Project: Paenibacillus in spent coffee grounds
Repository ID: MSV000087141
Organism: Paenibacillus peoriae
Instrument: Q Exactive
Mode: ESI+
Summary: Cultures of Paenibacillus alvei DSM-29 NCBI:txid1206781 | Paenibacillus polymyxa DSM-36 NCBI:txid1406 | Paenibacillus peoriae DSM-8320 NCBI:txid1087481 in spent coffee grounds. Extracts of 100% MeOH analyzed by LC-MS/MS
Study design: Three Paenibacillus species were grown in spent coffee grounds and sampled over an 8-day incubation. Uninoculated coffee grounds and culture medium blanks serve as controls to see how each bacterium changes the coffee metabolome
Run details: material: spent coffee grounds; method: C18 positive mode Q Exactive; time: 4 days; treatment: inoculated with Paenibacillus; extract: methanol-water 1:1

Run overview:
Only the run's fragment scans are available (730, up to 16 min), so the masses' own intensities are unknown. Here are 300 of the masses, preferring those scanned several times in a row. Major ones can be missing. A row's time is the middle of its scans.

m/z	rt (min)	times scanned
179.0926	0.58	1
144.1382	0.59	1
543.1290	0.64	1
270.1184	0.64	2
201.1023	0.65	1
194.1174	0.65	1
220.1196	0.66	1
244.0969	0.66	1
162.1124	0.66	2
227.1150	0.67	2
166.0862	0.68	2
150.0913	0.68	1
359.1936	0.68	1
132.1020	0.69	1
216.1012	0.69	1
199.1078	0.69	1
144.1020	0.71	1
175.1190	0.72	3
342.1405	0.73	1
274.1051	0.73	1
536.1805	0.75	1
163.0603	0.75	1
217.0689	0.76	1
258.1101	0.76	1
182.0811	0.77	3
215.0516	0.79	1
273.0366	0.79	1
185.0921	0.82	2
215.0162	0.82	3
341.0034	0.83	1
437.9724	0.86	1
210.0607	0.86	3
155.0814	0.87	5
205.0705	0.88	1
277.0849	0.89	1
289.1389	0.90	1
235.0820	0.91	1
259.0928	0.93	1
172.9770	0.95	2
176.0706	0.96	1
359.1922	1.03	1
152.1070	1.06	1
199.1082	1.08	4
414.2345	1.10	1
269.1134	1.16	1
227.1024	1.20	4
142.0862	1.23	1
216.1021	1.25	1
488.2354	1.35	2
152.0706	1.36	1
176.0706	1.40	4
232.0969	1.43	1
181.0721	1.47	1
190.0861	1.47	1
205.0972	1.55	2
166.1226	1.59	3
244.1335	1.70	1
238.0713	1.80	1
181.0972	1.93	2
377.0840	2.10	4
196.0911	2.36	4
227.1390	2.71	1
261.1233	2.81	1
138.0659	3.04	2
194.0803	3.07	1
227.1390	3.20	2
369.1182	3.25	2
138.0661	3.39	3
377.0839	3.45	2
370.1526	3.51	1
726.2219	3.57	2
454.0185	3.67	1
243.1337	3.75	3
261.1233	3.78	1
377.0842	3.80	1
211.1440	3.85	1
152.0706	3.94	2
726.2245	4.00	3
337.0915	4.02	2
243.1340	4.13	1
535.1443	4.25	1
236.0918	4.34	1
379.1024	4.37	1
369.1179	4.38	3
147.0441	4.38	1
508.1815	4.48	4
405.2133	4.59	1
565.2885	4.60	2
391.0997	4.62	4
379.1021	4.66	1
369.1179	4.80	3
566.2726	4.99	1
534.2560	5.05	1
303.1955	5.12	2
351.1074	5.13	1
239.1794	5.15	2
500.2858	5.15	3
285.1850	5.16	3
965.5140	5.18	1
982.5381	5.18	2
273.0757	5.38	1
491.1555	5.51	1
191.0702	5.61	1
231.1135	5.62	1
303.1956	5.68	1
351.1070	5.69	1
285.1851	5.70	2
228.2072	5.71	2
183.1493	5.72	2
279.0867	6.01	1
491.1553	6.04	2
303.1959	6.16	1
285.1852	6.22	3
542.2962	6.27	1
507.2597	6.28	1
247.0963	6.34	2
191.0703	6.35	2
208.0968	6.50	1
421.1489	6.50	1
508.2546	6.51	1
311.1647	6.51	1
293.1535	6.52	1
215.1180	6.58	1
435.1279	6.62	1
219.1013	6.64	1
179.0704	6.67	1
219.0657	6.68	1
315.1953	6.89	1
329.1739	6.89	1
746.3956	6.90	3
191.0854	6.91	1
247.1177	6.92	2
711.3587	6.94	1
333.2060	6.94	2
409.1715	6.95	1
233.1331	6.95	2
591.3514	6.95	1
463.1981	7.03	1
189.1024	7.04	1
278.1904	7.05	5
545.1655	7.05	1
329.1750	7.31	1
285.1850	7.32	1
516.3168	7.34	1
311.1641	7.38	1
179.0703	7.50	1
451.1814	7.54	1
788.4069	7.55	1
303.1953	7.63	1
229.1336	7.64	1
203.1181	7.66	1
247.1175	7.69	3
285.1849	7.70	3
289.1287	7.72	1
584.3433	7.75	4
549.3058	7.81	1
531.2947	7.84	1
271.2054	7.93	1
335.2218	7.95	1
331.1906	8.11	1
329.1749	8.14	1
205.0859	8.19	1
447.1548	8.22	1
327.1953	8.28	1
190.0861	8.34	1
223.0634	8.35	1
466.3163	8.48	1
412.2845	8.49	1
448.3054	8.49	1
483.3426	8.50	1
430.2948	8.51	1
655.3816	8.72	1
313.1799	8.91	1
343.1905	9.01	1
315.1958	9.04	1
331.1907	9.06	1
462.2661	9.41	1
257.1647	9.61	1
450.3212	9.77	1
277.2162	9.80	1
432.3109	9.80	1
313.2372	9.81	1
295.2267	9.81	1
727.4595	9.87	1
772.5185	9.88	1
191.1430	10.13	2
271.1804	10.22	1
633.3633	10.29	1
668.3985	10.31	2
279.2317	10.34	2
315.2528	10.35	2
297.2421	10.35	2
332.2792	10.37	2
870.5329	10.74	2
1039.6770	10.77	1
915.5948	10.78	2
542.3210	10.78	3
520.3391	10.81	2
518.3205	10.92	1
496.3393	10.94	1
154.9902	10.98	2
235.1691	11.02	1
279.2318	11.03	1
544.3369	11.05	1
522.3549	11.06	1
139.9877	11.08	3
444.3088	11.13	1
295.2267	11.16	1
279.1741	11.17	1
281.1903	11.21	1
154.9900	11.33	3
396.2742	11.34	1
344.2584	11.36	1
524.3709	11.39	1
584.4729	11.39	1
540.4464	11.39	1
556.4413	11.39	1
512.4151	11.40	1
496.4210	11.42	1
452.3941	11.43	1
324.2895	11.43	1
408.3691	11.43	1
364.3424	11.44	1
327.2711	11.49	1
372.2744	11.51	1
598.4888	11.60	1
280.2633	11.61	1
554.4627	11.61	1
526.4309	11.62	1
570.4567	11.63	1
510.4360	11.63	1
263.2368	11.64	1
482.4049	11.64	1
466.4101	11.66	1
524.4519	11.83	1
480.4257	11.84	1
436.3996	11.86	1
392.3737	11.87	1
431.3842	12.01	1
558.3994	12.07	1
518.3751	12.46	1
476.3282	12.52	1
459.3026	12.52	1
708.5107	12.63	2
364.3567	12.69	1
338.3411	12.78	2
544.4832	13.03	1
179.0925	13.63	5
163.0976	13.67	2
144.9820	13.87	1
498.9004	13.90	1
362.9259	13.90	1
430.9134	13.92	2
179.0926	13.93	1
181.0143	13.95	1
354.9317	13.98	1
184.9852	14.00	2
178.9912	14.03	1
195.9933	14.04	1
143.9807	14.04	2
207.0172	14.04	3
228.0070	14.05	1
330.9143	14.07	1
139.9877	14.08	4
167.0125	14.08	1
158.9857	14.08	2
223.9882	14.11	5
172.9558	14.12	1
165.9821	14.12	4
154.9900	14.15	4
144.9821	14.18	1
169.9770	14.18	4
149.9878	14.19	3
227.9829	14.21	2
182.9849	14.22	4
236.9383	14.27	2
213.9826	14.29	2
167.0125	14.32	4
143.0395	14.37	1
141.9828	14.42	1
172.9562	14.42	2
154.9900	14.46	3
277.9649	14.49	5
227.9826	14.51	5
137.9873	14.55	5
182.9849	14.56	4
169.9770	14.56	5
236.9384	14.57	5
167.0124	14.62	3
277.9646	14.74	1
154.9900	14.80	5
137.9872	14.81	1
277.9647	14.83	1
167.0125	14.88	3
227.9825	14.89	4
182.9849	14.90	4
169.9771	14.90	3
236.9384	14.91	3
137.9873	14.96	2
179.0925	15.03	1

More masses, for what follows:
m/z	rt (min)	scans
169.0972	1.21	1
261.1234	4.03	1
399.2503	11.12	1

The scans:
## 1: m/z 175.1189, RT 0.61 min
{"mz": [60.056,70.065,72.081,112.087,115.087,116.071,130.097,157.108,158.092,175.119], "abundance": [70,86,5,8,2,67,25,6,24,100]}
Arginine, C6H14N4O2, [M+H]+, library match (level 2). SMILES N=C(N)NCCCC(N)C(=O)O. Class: Organic acids and derivatives / Carboxylic acids and derivatives.
Peak formulas, by exact mass:
- 70.065 = C4H8N+
- 72.081 = C4H10N+
- 112.087 = C5H10N3+ loss of CH5NO2
- 115.087 = C5H11N2O+ loss of CH4N2O
- 116.071 = C5H10NO2+ (piece *CCCC(N)C(=O)O)
- 130.097 = C5H12N3O+ loss of CH3NO
- 157.108 = C6H13N4O+ loss of H2O
- 158.092 = C6H12N3O2+ loss of NH3
- 175.119 = precursor

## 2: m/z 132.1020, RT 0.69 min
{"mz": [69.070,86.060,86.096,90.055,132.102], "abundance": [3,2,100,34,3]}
Tentatively Leucine, CC(C)CC(N)C(=O)O or a related isomer (C6H13NO2, [M+H]+). (p = 0.56). Class: Carboxylic acids and derivatives.
Peak formulas, by exact mass:
- 86.096 = C5H12N+ loss of CH2O2
- 90.055 = C3H8NO2+ loss of C3H6
- 132.102 = precursor

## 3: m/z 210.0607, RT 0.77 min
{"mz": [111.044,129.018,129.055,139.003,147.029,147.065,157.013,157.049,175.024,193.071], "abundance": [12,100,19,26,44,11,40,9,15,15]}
Neutral formula C6H8O7 ([M+NH4]+); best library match Citric acid, SMILES OC(=O)CC(O)(CC(=O)O)C(=O)O. Belongs to Carboxylic acids and derivatives.
Peak formulas, by exact mass:
- 129.018 = C5H5O4+
- 147.029 = C5H7O5+ loss of CH5NO2
- 157.013 = C6H5O5+ loss of 2 H2O + NH3
- 175.024 = C6H7O6+ loss of H2O + NH3

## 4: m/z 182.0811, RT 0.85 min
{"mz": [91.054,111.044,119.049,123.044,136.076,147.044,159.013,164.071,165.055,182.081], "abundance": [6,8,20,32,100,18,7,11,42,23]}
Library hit: Tyrosine; C9H11NO3; [M+H]+; NC(Cc1ccc(O)cc1)C(=O)O. Class: Organic acids and derivatives > Carboxylic acids and derivatives.
Peak formulas, by exact mass:
- 91.054 = C7H7+ loss of C2H5NO3
- 119.049 = C8H7O+ loss of CH5NO2
- 123.044 = C7H7O2+ loss of C2H5NO
- 136.076 = C8H10NO+ loss of CH2O2
- 147.044 = C9H7O2+ loss of H2O + NH3
- 165.055 = C9H9O3+ loss of NH3
- 182.081 = precursor

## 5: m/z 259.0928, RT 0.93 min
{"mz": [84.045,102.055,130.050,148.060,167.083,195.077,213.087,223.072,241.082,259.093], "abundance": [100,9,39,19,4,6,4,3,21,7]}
Tentatively Glu-glu, NC(CCC(=O)O)C(=O)NC(CCC(=O)O)C(=O)O or a related isomer (C10H16N2O7, [M+H-H2O]+). (p = 0.54). Class: Carboxylic acids and derivatives.
Peak formulas, by exact mass:
- 84.045 = C4H6NO+
- 102.055 = C4H8NO2+
- 130.050 = C5H8NO3+
- 148.060 = C5H10NO4+
- 195.077 = C9H11N2O3+ loss of CH2O2 + H2O
- 213.087 = C9H13N2O4+ loss of CH2O2
- 241.082 = C10H13N2O5+ loss of H2O
- 259.093 = precursor

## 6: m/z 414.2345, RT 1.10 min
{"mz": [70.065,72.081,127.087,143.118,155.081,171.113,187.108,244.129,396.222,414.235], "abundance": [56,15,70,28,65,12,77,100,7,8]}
Likely CC(N)C(=O)NC(C(=O)NCC(=O)N1CCCC1C(=O)NC(C)C(=O)O)C(C)C or a close isomer (C18H31N5O6, [M+H]+). (p = 0.72). Class: Polypeptides.
Peak formulas, by exact mass:
- 70.065 = C4H8N+
- 72.081 = C4H10N+
- 127.087 = C6H11N2O+
- 143.118 = C7H15N2O+
- 155.081 = C7H11N2O2+
- 171.113 = C8H15N2O2+
- 187.108 = C8H15N2O3+
- 244.129 = C10H18N3O4+
- 414.235 = precursor

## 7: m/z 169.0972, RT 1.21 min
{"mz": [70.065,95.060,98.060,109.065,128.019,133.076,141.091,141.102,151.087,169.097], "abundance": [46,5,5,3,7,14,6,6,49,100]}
[M+H]+ of C8H12N2O2; best candidate, uncertain: Cyclo(-Ala-Pro), CC1N=C(O)C2CCCN2C1=O. (p = 0.53).
Peak formulas, by exact mass:
- 70.065 = C4H8N+ loss of C4H5NO2
- 95.060 = C5H7N2+ loss of C3H6O2
- 98.060 = C5H8NO+ loss of C3H5NO
- 109.065 = C7H9O+ loss of CH4N2O
- 133.076 = C8H9N2+ loss of 2 H2O
- 141.102 = C7H13N2O+ loss of CO
- 151.087 = C8H11N2O+ loss of H2O
- 169.097 = precursor
Possible structures for C8H12N2O2 [M+H]+ (probability):
- Cyclo(-Ala-Pro), CC1N=C(O)C2CCCN2C1=O 0.53
- N-ethenyl-N-[2-[ethenyl(formyl)amino]ethyl]formamide, C=CN(C=O)CCN(C=C)C=O 0.03
- 3-[2-[[(Z)-3-oxoprop-1-enyl]amino]ethylamino]prop-2-enal, O=CC=CNCCNC=CC=O 0.03
- other 0.41

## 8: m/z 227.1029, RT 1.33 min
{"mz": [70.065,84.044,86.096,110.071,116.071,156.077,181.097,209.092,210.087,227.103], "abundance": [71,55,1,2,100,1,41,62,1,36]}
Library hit: PyroGlu-Pro; C10H14N2O4; [M+H]+; O=C(C1CCC(=O)N1)N1CCCC1C(=O)O. Belongs to Organic acids and derivatives > Carboxylic acids and derivatives.
Peak formulas, by exact mass:
- 70.065 = C4H8N+ pyrrolinium (proline/pyrrolidine immonium)
- 84.044 = C4H6NO+ (piece *C1CCC(=O)N1)
- 86.096 = C5H12N+
- 116.071 = C5H10NO2+
- 181.097 = C9H13N2O2+ loss of CH2O2
- 209.092 = C10H13N2O3+ loss of H2O
- 227.103 = precursor

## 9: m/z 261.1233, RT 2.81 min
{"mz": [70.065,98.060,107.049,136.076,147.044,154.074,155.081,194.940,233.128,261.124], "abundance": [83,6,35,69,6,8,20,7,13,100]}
Level 2: cyclo(tyrosyl-prolyl) | C14H16N2O3 | [M+H]+ | O=C1C(Cc2ccc(O)cc2)N=C(O)C2CCCN12. (Carboxylic acids and derivatives).
Peak formulas, by exact mass:
- 70.065 = C4H8N+ pyrrolinium (proline/pyrrolidine immonium)
- 98.060 = C5H8NO+
- 107.049 = C7H7O+ hydroxybenzyl
- 136.076 = C8H10NO+ tyrosine immonium
- 147.044 = C9H7O2+
- 155.081 = C7H11N2O2+ (piece *C1N=C(O)C2CCCN2C1=O)
- 233.128 = C13H17N2O2+ loss of CO
- 261.124 = precursor

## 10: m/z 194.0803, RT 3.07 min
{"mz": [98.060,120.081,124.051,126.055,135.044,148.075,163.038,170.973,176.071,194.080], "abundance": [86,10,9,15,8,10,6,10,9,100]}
[M+H]+ of C10H11NO3; best candidate, uncertain: 1-[2-(furan-2-yl)-2-oxoethyl]pyrrolidin-2-one, O=C(CN1CCCC1=O)c1ccco1. (p = 0.61).
Peak formulas, by exact mass:
- 98.060 = C5H8NO+ loss of C5H4O2
- 120.081 = C8H10N+ loss of C2H2O3
- 126.055 = C6H8NO2+ loss of C4H4O
- 135.044 = C8H7O2+ loss of C2H5NO
- 148.075 = C9H10NO+ loss of CH2O2
- 163.038 = C9H7O3+ loss of CH5N
- 176.071 = C10H10NO2+ loss of H2O
- 194.080 = precursor
Possible structures for C10H11NO3 [M+H]+ (probability):
- 1-[2-(furan-2-yl)-2-oxoethyl]pyrrolidin-2-one, O=C(CN1CCCC1=O)c1ccco1 0.61
- other 0.39

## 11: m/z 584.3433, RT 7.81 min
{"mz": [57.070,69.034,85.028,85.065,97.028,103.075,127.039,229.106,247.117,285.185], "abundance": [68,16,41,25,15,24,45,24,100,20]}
Tentatively C=C1C2CCC3C4(C)CC(OC5OC(COC(=O)CC(C)C)C(O)C(O)C5O)CC(C(=O)O)C4CCC3(C2)C1O or a related isomer (C30H46O10, [M+NH4]+). (p = 0.51). Class: Prenol lipids.
Peak formulas, by exact mass:
- 57.070 = C4H9+
- 69.034 = C4H5O+
- 85.028 = C4H5O2+
- 85.065 = C5H9O+
- 97.028 = C5H5O2+
- 103.075 = C5H11O2+
- 127.039 = C6H7O3+
- 229.106 = C11H17O5+
- 247.117 = C11H19O6+
- 285.185 = C19H25O2+
Possible structures for C30H46O10 [M+NH4]+ (probability):
- C=C1C2CCC3C4(C)CC(OC5OC(COC(=O)CC(C)C)C(O)C(O)C5O)CC(C(=O)O)C4CCC3(C2)C1O 0.31
- C=C1C2CCC3C4(C)CC(OC5OC(CO)C(O)C(O)C5OC(=O)CC(C)C)CC(C(=O)O)C4CCC3(C2)C1O 0.30
- other 0.39

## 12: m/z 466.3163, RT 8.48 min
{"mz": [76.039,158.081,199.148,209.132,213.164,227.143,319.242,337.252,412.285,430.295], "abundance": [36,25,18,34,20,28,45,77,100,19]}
[M+H]+ of glycocholic acid (C26H43NO6); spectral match. C12CC(O)C3(C)C(C(C)CCC(=O)NCC(=O)O)CCC3C1C(O)CC1CC(O)CCC12C. Compound class: Lipids and lipid-like molecules > Steroids and steroid derivatives.
Peak formulas, by exact mass:
- 76.039 = C2H6NO2+
- 158.081 = C7H12NO3+ (piece *C(C)CCC(=O)NCC(=O)O)
- 199.148 = C15H19+
- 209.132 = C16H17+
- 213.164 = C16H21+
- 227.143 = C16H19O+
- 319.242 = C24H31+
- 337.252 = C24H33O+
- 412.285 = C26H38NO3+ loss of 3 H2O
- 430.295 = C26H40NO4+ loss of 2 H2O

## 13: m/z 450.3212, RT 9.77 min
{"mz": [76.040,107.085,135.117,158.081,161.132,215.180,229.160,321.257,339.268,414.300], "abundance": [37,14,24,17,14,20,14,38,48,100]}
Glycoursodeoxycholic acid, CC(CCC(=O)NCC(=O)O)C1CCC2C3C(O)CC4CC(O)CCC4(C)C3CCC12C or a close isomer (C26H43NO5, [M+H]+). (p = 0.97). Class: Steroids and steroid derivatives.
Peak formulas, by exact mass:
- 76.040 = C2H6NO2+
- 107.085 = C8H11+
- 135.117 = C10H15+
- 158.081 = C7H12NO3+
- 161.132 = C12H17+
- 215.180 = C16H23+
- 229.160 = C16H21O+
- 321.257 = C24H33+
- 339.268 = C24H35O+
- 414.300 = C26H40NO3+ loss of 2 H2O

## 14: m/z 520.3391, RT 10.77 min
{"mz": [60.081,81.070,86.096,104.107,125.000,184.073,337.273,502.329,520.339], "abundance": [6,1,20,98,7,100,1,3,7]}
Lipid: LPC 18:2 (C26H50NO7P, [M+H]+).
Peak formulas, by exact mass:
- 60.081 = C3H10N+
- 86.096 = C5H12N+
- 104.107 = C5H14NO+
- 125.000 = C2H6O4P+
- 184.073 = C5H15NO4P+
- 520.339 = precursor

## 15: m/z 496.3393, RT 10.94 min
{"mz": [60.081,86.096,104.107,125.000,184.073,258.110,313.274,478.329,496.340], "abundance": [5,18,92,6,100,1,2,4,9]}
Lipid: LPC 16:0 (C24H50NO7P, [M+H]+).
Peak formulas, by exact mass:
- 60.081 = C3H10N+
- 86.096 = C5H12N+
- 104.107 = C5H14NO+
- 125.000 = C2H6O4P+
- 184.073 = C5H15NO4P+
- 496.340 = precursor

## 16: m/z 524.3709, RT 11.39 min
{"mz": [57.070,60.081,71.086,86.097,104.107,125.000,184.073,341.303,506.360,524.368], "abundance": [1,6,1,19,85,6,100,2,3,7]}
Level 3: LPC 18:0 | C26H54NO7P | [M+H]+.
Peak formulas, by exact mass:
- 60.081 = C3H10N+
- 86.097 = C5H12N+
- 104.107 = C5H14NO+
- 125.000 = C2H6O4P+
- 184.073 = C5H15NO4P+
- 524.368 = precursor

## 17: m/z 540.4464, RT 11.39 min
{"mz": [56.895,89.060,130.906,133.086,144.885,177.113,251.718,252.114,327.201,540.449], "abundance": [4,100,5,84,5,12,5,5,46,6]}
Tentatively CCCCCCCCCCCCCCOCCOCCOCCOCCOCCOCCOCCO or a related isomer (C28H58O8, [M+NH4]+). (p = 0.60). Class: Organooxygen compounds.
Peak formulas, by exact mass:
- 327.201 = C14H31O8+
- 540.449 = precursor

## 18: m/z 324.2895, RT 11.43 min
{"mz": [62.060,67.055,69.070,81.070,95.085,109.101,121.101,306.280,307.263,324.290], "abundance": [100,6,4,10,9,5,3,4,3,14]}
Lipid NAE 18:2 (C20H37NO2, [M+H]+); chains and positions are not fixed. (p = 0.99).
Peak formulas, by exact mass:
- 62.060 = C2H8NO+
- 67.055 = C5H7+
- 81.070 = C6H9+
- 95.085 = C7H11+
- 109.101 = C8H13+
- 324.290 = precursor

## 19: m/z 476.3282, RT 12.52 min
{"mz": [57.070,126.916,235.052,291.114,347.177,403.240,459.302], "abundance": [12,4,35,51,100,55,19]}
[M+NH4]+ of C28H43O3P; best candidate, uncertain: bis(2,4-ditert-butylphenyl) hydrogen phosphite, CC(C)(C)c1ccc(OP(O)Oc2ccc(C(C)(C)C)cc2C(C)(C)C)c(C(C)(C)C)c1. (p = 0.57). Class: Benzene and substituted derivatives.
Peak formulas, by exact mass:
- 57.070 = C4H9+
- 235.052 = C12H12O3P+
- 291.114 = C16H20O3P+
- 347.177 = C20H28O3P+
- 403.240 = C24H36O3P+ loss of C4H11N
- 459.302 = C28H44O3P+ loss of NH3
Possible structures for C28H43O3P [M+NH4]+ (probability):
- bis(2,4-ditert-butylphenyl) hydrogen phosphite, CC(C)(C)c1ccc(OP(O)Oc2ccc(C(C)(C)C)cc2C(C)(C)C)c(C(C)(C)C)c1 0.57
- other 0.43

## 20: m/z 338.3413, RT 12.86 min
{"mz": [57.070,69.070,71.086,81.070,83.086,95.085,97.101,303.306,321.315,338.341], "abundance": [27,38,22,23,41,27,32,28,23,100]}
FA 22:1 amide, C22H43NO, [M+H]+ (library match). Compound class: fatty acid amide.
Peak formulas, by exact mass:
- 57.070 = C4H9+
- 69.070 = C5H9+
- 71.086 = C5H11+
- 81.070 = C6H9+
- 83.086 = C6H11+
- 95.085 = C7H11+
- 97.101 = C7H13+
- 321.315 = C22H41O+ loss of NH3
- 338.341 = precursor

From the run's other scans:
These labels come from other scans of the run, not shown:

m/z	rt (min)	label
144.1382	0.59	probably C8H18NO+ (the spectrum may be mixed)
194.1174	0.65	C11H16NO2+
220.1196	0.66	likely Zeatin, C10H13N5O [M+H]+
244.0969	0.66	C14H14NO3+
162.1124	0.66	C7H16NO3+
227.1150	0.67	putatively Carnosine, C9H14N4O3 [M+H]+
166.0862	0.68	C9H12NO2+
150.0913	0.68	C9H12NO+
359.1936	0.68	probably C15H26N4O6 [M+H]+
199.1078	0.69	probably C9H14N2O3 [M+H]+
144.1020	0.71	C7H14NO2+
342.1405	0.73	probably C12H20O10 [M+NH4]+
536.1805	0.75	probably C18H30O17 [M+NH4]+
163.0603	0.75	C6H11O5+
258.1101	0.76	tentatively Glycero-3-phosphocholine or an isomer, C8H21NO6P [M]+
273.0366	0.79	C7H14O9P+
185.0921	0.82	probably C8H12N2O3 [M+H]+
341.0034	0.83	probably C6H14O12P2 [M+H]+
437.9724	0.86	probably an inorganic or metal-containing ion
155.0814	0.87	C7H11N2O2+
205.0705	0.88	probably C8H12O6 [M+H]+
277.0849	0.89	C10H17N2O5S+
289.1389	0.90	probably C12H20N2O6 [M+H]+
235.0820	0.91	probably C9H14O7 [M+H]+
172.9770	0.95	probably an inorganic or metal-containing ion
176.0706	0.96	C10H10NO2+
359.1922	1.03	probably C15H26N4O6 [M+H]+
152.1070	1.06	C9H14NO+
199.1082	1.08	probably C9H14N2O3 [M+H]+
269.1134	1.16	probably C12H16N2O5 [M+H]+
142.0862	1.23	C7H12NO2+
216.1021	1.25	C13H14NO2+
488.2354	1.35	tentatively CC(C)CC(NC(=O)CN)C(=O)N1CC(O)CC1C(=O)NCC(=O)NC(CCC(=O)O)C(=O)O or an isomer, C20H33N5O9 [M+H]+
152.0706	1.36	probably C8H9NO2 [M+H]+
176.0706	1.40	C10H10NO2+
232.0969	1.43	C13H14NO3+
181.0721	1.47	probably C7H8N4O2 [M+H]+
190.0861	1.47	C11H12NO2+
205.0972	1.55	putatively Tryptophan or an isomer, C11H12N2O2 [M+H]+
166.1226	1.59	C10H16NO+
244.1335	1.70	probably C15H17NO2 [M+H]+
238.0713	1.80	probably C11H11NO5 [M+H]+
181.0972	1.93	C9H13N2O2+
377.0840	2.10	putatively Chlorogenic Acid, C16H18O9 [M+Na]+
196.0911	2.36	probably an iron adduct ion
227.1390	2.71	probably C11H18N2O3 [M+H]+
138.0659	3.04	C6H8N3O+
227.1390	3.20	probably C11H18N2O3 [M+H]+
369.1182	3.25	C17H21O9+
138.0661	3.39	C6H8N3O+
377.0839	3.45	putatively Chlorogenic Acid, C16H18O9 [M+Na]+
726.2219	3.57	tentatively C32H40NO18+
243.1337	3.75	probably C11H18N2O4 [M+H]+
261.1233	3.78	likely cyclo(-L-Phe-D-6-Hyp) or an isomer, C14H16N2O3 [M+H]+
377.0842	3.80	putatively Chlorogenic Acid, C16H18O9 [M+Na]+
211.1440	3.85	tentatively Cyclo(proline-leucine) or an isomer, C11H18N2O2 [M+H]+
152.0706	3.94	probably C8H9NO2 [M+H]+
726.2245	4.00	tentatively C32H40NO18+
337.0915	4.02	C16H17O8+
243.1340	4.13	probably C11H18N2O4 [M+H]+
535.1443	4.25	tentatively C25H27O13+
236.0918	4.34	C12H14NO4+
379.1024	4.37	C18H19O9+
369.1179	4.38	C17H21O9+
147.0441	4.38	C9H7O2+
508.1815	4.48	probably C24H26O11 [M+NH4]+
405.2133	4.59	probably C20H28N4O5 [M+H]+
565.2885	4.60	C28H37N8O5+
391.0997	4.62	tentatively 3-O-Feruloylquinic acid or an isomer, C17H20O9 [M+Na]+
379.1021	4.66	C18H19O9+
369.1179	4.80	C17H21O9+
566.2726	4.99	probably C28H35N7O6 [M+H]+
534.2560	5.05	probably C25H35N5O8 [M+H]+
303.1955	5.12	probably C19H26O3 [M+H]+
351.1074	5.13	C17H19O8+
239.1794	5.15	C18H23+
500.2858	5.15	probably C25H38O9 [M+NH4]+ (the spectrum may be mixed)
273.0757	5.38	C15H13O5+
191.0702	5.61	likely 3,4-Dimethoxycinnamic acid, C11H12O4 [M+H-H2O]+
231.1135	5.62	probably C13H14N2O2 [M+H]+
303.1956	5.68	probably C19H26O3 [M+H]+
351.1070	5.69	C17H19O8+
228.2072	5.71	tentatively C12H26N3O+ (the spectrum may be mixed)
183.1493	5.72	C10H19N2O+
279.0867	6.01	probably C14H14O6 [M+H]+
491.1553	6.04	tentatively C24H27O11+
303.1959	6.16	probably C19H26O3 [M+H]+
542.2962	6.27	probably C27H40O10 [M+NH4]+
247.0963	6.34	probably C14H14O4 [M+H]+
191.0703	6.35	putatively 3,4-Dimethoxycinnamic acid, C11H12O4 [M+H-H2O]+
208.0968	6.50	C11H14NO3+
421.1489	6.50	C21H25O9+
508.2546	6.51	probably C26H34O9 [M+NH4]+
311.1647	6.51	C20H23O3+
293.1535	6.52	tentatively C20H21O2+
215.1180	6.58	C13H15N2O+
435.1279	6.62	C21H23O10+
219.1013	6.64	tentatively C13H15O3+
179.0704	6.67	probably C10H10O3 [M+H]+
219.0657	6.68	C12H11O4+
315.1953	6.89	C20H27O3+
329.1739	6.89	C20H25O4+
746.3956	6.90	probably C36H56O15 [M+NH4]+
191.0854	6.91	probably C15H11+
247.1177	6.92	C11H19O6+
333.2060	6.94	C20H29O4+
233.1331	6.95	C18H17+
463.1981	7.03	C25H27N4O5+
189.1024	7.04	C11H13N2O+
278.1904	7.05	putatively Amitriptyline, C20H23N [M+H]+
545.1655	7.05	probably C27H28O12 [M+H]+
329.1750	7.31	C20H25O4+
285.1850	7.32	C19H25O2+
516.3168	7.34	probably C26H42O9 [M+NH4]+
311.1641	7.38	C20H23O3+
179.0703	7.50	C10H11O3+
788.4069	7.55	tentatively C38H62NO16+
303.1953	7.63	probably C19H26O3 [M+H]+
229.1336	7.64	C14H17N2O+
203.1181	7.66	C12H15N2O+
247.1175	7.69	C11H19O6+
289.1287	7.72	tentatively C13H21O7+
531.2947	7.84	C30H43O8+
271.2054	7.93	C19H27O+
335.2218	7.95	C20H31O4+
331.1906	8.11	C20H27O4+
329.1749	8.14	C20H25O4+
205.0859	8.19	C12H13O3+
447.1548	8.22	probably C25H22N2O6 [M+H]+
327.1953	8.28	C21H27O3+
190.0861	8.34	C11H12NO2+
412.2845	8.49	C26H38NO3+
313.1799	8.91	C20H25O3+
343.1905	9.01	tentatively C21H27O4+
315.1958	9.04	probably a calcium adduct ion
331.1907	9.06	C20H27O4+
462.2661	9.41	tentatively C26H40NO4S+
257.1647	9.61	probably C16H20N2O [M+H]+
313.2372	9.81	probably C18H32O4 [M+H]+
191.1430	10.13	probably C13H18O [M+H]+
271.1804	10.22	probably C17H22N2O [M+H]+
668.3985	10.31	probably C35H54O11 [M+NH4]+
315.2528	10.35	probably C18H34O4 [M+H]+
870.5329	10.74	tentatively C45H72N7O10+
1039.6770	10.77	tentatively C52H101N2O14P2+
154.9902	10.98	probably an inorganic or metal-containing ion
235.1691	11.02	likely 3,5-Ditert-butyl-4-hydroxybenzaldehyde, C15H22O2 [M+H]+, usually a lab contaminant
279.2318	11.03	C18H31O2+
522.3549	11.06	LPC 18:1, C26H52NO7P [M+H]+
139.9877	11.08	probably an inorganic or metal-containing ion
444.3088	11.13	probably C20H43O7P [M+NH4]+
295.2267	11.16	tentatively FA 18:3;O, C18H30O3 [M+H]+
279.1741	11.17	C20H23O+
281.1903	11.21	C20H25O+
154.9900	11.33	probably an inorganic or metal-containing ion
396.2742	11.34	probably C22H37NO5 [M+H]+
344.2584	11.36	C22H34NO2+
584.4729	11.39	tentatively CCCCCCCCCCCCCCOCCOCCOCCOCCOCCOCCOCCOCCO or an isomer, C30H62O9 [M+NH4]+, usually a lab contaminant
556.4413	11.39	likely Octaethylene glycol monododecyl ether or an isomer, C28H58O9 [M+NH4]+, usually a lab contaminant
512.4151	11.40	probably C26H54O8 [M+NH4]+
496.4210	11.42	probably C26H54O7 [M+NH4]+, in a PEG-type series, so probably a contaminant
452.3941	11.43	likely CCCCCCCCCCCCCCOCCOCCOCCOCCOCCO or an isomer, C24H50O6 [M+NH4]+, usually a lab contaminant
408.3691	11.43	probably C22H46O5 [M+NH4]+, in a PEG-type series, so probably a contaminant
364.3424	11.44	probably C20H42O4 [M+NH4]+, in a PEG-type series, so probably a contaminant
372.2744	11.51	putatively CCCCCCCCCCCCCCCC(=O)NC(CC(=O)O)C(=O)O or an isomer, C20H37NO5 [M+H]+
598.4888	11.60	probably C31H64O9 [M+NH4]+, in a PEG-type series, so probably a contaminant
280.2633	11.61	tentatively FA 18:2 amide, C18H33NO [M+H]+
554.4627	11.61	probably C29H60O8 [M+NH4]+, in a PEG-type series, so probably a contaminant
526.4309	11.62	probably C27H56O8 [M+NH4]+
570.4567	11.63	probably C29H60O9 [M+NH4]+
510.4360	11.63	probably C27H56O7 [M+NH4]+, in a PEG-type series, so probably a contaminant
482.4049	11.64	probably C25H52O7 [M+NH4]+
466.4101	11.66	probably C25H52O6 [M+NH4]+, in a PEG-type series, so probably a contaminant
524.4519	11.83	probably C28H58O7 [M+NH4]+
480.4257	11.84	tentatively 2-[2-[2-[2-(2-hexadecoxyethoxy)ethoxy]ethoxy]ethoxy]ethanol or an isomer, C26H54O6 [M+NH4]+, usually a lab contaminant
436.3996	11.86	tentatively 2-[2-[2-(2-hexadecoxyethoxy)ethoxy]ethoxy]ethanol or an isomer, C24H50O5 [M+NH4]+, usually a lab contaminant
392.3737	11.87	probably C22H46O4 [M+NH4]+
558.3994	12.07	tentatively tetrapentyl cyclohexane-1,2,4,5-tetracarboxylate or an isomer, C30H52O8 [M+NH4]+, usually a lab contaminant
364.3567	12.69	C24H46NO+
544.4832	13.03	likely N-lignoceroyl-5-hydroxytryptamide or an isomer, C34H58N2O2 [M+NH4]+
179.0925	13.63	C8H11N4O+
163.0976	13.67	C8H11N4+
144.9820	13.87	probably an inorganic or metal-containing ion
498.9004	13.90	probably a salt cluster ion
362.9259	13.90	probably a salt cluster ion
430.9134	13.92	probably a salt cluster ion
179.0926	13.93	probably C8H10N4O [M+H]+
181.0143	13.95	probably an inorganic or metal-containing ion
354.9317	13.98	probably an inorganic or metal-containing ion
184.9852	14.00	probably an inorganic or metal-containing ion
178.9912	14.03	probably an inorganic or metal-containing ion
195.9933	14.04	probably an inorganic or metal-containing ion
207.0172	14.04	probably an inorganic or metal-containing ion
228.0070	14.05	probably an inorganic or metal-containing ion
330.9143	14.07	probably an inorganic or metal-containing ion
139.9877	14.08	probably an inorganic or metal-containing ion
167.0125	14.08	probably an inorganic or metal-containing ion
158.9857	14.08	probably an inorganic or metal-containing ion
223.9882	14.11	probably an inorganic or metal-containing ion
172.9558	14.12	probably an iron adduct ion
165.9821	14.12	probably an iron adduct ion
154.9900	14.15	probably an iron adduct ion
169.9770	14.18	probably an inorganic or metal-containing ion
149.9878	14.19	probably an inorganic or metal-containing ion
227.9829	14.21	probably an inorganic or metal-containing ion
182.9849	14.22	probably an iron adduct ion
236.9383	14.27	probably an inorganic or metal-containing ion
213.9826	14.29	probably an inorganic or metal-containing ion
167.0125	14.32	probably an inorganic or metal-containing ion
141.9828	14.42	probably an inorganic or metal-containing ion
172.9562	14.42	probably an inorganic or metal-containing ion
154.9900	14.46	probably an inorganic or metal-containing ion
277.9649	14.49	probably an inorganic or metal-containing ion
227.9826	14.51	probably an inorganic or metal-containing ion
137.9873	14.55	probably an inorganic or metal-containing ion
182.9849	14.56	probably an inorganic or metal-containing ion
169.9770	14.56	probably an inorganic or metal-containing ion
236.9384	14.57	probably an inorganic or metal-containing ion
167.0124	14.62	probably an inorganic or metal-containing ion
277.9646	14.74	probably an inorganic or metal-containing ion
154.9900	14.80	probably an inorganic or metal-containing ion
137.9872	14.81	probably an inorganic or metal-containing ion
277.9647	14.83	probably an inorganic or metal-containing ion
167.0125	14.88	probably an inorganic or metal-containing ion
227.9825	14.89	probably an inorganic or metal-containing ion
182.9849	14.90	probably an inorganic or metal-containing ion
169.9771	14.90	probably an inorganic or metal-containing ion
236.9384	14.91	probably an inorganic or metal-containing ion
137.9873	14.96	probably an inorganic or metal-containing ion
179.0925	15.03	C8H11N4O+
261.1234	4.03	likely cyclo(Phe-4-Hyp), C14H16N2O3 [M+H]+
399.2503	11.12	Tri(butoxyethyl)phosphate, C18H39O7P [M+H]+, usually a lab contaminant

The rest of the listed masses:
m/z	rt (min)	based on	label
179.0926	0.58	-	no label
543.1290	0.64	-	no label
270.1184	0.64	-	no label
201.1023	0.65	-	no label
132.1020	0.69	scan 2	tentatively Leucine or an isomer, C6H13NO2 [M+H]+
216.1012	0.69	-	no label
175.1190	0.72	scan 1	putatively Arginine, C6H14N4O2 [M+H]+
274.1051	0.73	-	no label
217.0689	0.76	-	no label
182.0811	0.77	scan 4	putatively Tyrosine, C9H11NO3 [M+H]+
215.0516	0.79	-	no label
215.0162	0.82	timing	probably [M+Na]+ of the molecule that gives 210.0607 (putatively Citric acid)
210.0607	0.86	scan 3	putatively Citric acid, C6H8O7 [M+NH4]+
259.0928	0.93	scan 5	tentatively Glu-glu or an isomer, C10H16N2O7 [M+H-H2O]+
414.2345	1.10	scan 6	likely CC(N)C(=O)NC(C(=O)NCC(=O)N1CCCC1C(=O)NC(C)C(=O)O)C(C)C or an isomer, C18H31N5O6 [M+H]+
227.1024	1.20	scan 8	putatively PyroGlu-Pro, C10H14N2O4 [M+H]+
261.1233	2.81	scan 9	putatively cyclo(tyrosyl-prolyl), C14H16N2O3 [M+H]+
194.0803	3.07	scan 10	tentatively 1-[2-(furan-2-yl)-2-oxoethyl]pyrrolidin-2-one, C10H11NO3 [M+H]+
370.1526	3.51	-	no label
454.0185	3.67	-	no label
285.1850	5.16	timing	probably [M+H-H2O]+ of the molecule that gives 303.1955 (C19H26O3)
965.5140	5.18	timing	probably [2M+H]+ of the molecule that gives 500.2858 (C25H38O9)
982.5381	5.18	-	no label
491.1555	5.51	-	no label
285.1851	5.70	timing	probably [M+H-H2O]+ of the molecule that gives 303.1956 (C19H26O3)
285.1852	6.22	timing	probably [M+H-H2O]+ of the molecule that gives 303.1959 (C19H26O3)
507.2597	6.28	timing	probably [M+H-H2O]+ of the molecule that gives 542.2962 (C27H40O10)
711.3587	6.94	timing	probably [M+H-H2O]+ of the molecule that gives 746.3956 (C36H56O15)
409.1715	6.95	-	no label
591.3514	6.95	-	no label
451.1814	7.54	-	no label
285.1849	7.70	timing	probably [M+H-H2O]+ of the molecule that gives 303.1953 (C19H26O3)
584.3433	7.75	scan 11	tentatively C=C1C2CCC3C4(C)CC(OC5OC(COC(=O)CC(C)C)C(O)C(O)C5O)CC(C(=O)O)C4CCC3(C2)C1O or an isomer, C30H46O10 [M+NH4]+
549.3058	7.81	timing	probably [M+H-H2O]+ of the molecule that gives 584.3433 (C30H46O10)
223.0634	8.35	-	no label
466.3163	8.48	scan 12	putatively glycocholic acid, C26H43NO6 [M+H]+
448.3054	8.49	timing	probably [M+H-H2O]+ of the molecule that gives 466.3163 (putatively glycocholic acid)
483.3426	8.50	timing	probably [M+NH4]+ of the molecule that gives 466.3163 (putatively glycocholic acid)
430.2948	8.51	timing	probably [M+H-2H2O]+ of the molecule that gives 466.3163 (putatively glycocholic acid)
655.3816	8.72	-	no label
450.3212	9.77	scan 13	Glycoursodeoxycholic acid or an isomer, C26H43NO5 [M+H]+
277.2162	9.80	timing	probably [M+H-2H2O]+ of the molecule that gives 313.2372 (C18H32O4)
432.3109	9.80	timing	probably [M+H-H2O]+ of the molecule that gives 450.3212 (Glycoursodeoxycholic acid or an isomer)
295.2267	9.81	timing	probably [M+H-H2O]+ of the molecule that gives 313.2372 (C18H32O4)
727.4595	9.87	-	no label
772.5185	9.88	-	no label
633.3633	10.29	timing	probably [M+H-H2O]+ of the molecule that gives 668.3985 (C35H54O11)
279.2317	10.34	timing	probably [M+H-2H2O]+ of the molecule that gives 315.2528 (C18H34O4)
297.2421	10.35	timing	probably [M+H-H2O]+ of the molecule that gives 315.2528 (C18H34O4)
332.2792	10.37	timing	probably [M+NH4]+ of the molecule that gives 315.2528 (C18H34O4)
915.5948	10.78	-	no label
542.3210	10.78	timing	probably [M+Na]+ of the molecule that gives 520.3391 (LPC 18:2)
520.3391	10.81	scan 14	LPC 18:2, C26H50NO7P [M+H]+
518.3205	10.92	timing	probably [M+Na]+ of the molecule that gives 496.3393 (LPC 16:0)
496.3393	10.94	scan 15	LPC 16:0, C24H50NO7P [M+H]+
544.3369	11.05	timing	probably [M+Na]+ of the molecule that gives 522.3549 (LPC 18:1)
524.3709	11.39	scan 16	LPC 18:0, C26H54NO7P [M+H]+
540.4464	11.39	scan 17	tentatively CCCCCCCCCCCCCCOCCOCCOCCOCCOCCOCCOCCO or an isomer, C28H58O8 [M+NH4]+, usually a lab contaminant
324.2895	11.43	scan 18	NAE 18:2, C20H37NO2 [M+H]+
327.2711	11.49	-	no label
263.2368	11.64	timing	probably [M+H-NH3]+ of the molecule that gives 280.2633 (tentatively FA 18:2 amide)
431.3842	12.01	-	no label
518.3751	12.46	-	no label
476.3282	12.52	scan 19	tentatively bis(2,4-ditert-butylphenyl) hydrogen phosphite, C28H43O3P [M+NH4]+, usually a lab contaminant
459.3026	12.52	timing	probably [M+H]+ of the molecule that gives 476.3282 (C28H43O3P), usually a lab contaminant
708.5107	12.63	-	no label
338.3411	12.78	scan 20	putatively FA 22:1 amide, C22H43NO [M+H]+, usually a lab contaminant
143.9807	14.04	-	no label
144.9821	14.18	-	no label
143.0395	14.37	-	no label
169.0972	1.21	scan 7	tentatively Cyclo(-Ala-Pro), C8H12N2O2 [M+H]+

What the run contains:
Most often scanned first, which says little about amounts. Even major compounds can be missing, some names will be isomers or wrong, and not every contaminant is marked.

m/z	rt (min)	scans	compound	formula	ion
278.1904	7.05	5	putatively Amitriptyline	C20H23N	[M+H]+
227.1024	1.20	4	putatively PyroGlu-Pro	C10H14N2O4	[M+H]+
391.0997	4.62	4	tentatively 3-O-Feruloylquinic acid or an isomer	C17H20O9	[M+Na]+
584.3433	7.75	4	tentatively C=C1C2CCC3C4(C)CC(OC5OC(COC(=O)CC(C)C)C(O)C(O)C5O)CC(C(=O)O)C4CCC3(C2)C1O or an isomer	C30H46O10	[M+NH4]+
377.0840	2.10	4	putatively Chlorogenic Acid	C16H18O9	[M+Na]+
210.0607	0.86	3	putatively Citric acid	C6H8O7	[M+NH4]+
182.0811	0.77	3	putatively Tyrosine	C9H11NO3	[M+H]+
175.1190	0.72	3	putatively Arginine	C6H14N4O2	[M+H]+
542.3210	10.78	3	LPC 18:2	C26H50NO7P	probably [M+Na]+
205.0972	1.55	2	putatively Tryptophan or an isomer	C11H12N2O2	[M+H]+
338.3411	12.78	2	putatively FA 22:1 amide, usually a lab contaminant	C22H43NO	[M+H]+
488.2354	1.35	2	tentatively CC(C)CC(NC(=O)CN)C(=O)N1CC(O)CC1C(=O)NCC(=O)NC(CCC(=O)O)C(=O)O or an isomer	C20H33N5O9	[M+H]+
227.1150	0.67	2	putatively Carnosine	C9H14N4O3	[M+H]+
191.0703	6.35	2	putatively 3,4-Dimethoxycinnamic acid	C11H12O4	[M+H-H2O]+
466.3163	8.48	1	putatively glycocholic acid	C26H43NO6	[M+H]+
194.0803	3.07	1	tentatively 1-[2-(furan-2-yl)-2-oxoethyl]pyrrolidin-2-one	C10H11NO3	[M+H]+
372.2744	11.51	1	putatively CCCCCCCCCCCCCCCC(=O)NC(CC(=O)O)C(=O)O or an isomer	C20H37NO5	[M+H]+
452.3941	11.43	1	likely CCCCCCCCCCCCCCOCCOCCOCCOCCOCCO or an isomer, usually a lab contaminant	C24H50O6	[M+NH4]+
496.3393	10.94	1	LPC 16:0	C24H50NO7P	[M+H]+
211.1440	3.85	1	tentatively Cyclo(proline-leucine) or an isomer	C11H18N2O2	[M+H]+
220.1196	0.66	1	likely Zeatin	C10H13N5O	[M+H]+
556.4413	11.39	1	likely Octaethylene glycol monododecyl ether or an isomer, usually a lab contaminant	C28H58O9	[M+NH4]+
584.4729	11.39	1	tentatively CCCCCCCCCCCCCCOCCOCCOCCOCCOCCOCCOCCOCCO or an isomer, usually a lab contaminant	C30H62O9	[M+NH4]+
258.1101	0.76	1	tentatively Glycero-3-phosphocholine or an isomer	C8H21NO6P	[M]+
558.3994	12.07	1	tentatively tetrapentyl cyclohexane-1,2,4,5-tetracarboxylate or an isomer, usually a lab contaminant	C30H52O8	[M+NH4]+
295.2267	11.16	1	tentatively FA 18:3;O	C18H30O3	[M+H]+
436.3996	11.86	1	tentatively 2-[2-[2-(2-hexadecoxyethoxy)ethoxy]ethoxy]ethanol or an isomer, usually a lab contaminant	C24H50O5	[M+NH4]+
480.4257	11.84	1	tentatively 2-[2-[2-[2-(2-hexadecoxyethoxy)ethoxy]ethoxy]ethoxy]ethanol or an isomer, usually a lab contaminant	C26H54O6	[M+NH4]+
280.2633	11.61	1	tentatively FA 18:2 amide	C18H33NO	[M+H]+
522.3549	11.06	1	LPC 18:1	C26H52NO7P	[M+H]+
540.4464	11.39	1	tentatively CCCCCCCCCCCCCCOCCOCCOCCOCCOCCOCCOCCO or an isomer, usually a lab contaminant	C28H58O8	[M+NH4]+
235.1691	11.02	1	likely 3,5-Ditert-butyl-4-hydroxybenzaldehyde, usually a lab contaminant	C15H22O2	[M+H]+
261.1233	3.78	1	likely cyclo(-L-Phe-D-6-Hyp) or an isomer	C14H16N2O3	[M+H]+
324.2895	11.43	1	NAE 18:2	C20H37NO2	[M+H]+
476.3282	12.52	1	tentatively bis(2,4-ditert-butylphenyl) hydrogen phosphite, usually a lab contaminant	C28H43O3P	[M+NH4]+
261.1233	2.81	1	putatively cyclo(tyrosyl-prolyl)	C14H16N2O3	[M+H]+
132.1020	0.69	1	tentatively Leucine or an isomer	C6H13NO2	[M+H]+
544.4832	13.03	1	likely N-lignoceroyl-5-hydroxytryptamide or an isomer	C34H58N2O2	[M+NH4]+
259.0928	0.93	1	tentatively Glu-glu or an isomer	C10H16N2O7	[M+H-H2O]+
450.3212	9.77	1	Glycoursodeoxycholic acid or an isomer	C26H43NO5	[M+H]+
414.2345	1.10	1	likely CC(N)C(=O)NC(C(=O)NCC(=O)N1CCCC1C(=O)NC(C)C(=O)O)C(C)C or an isomer	C18H31N5O6	[M+H]+
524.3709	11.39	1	LPC 18:0	C26H54NO7P	[M+H]+
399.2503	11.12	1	Tri(butoxyethyl)phosphate, usually a lab contaminant	C18H39O7P	[M+H]+
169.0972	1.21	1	tentatively Cyclo(-Ala-Pro)	C8H12N2O2	[M+H]+
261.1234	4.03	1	likely cyclo(Phe-4-Hyp)	C14H16N2O3	[M+H]+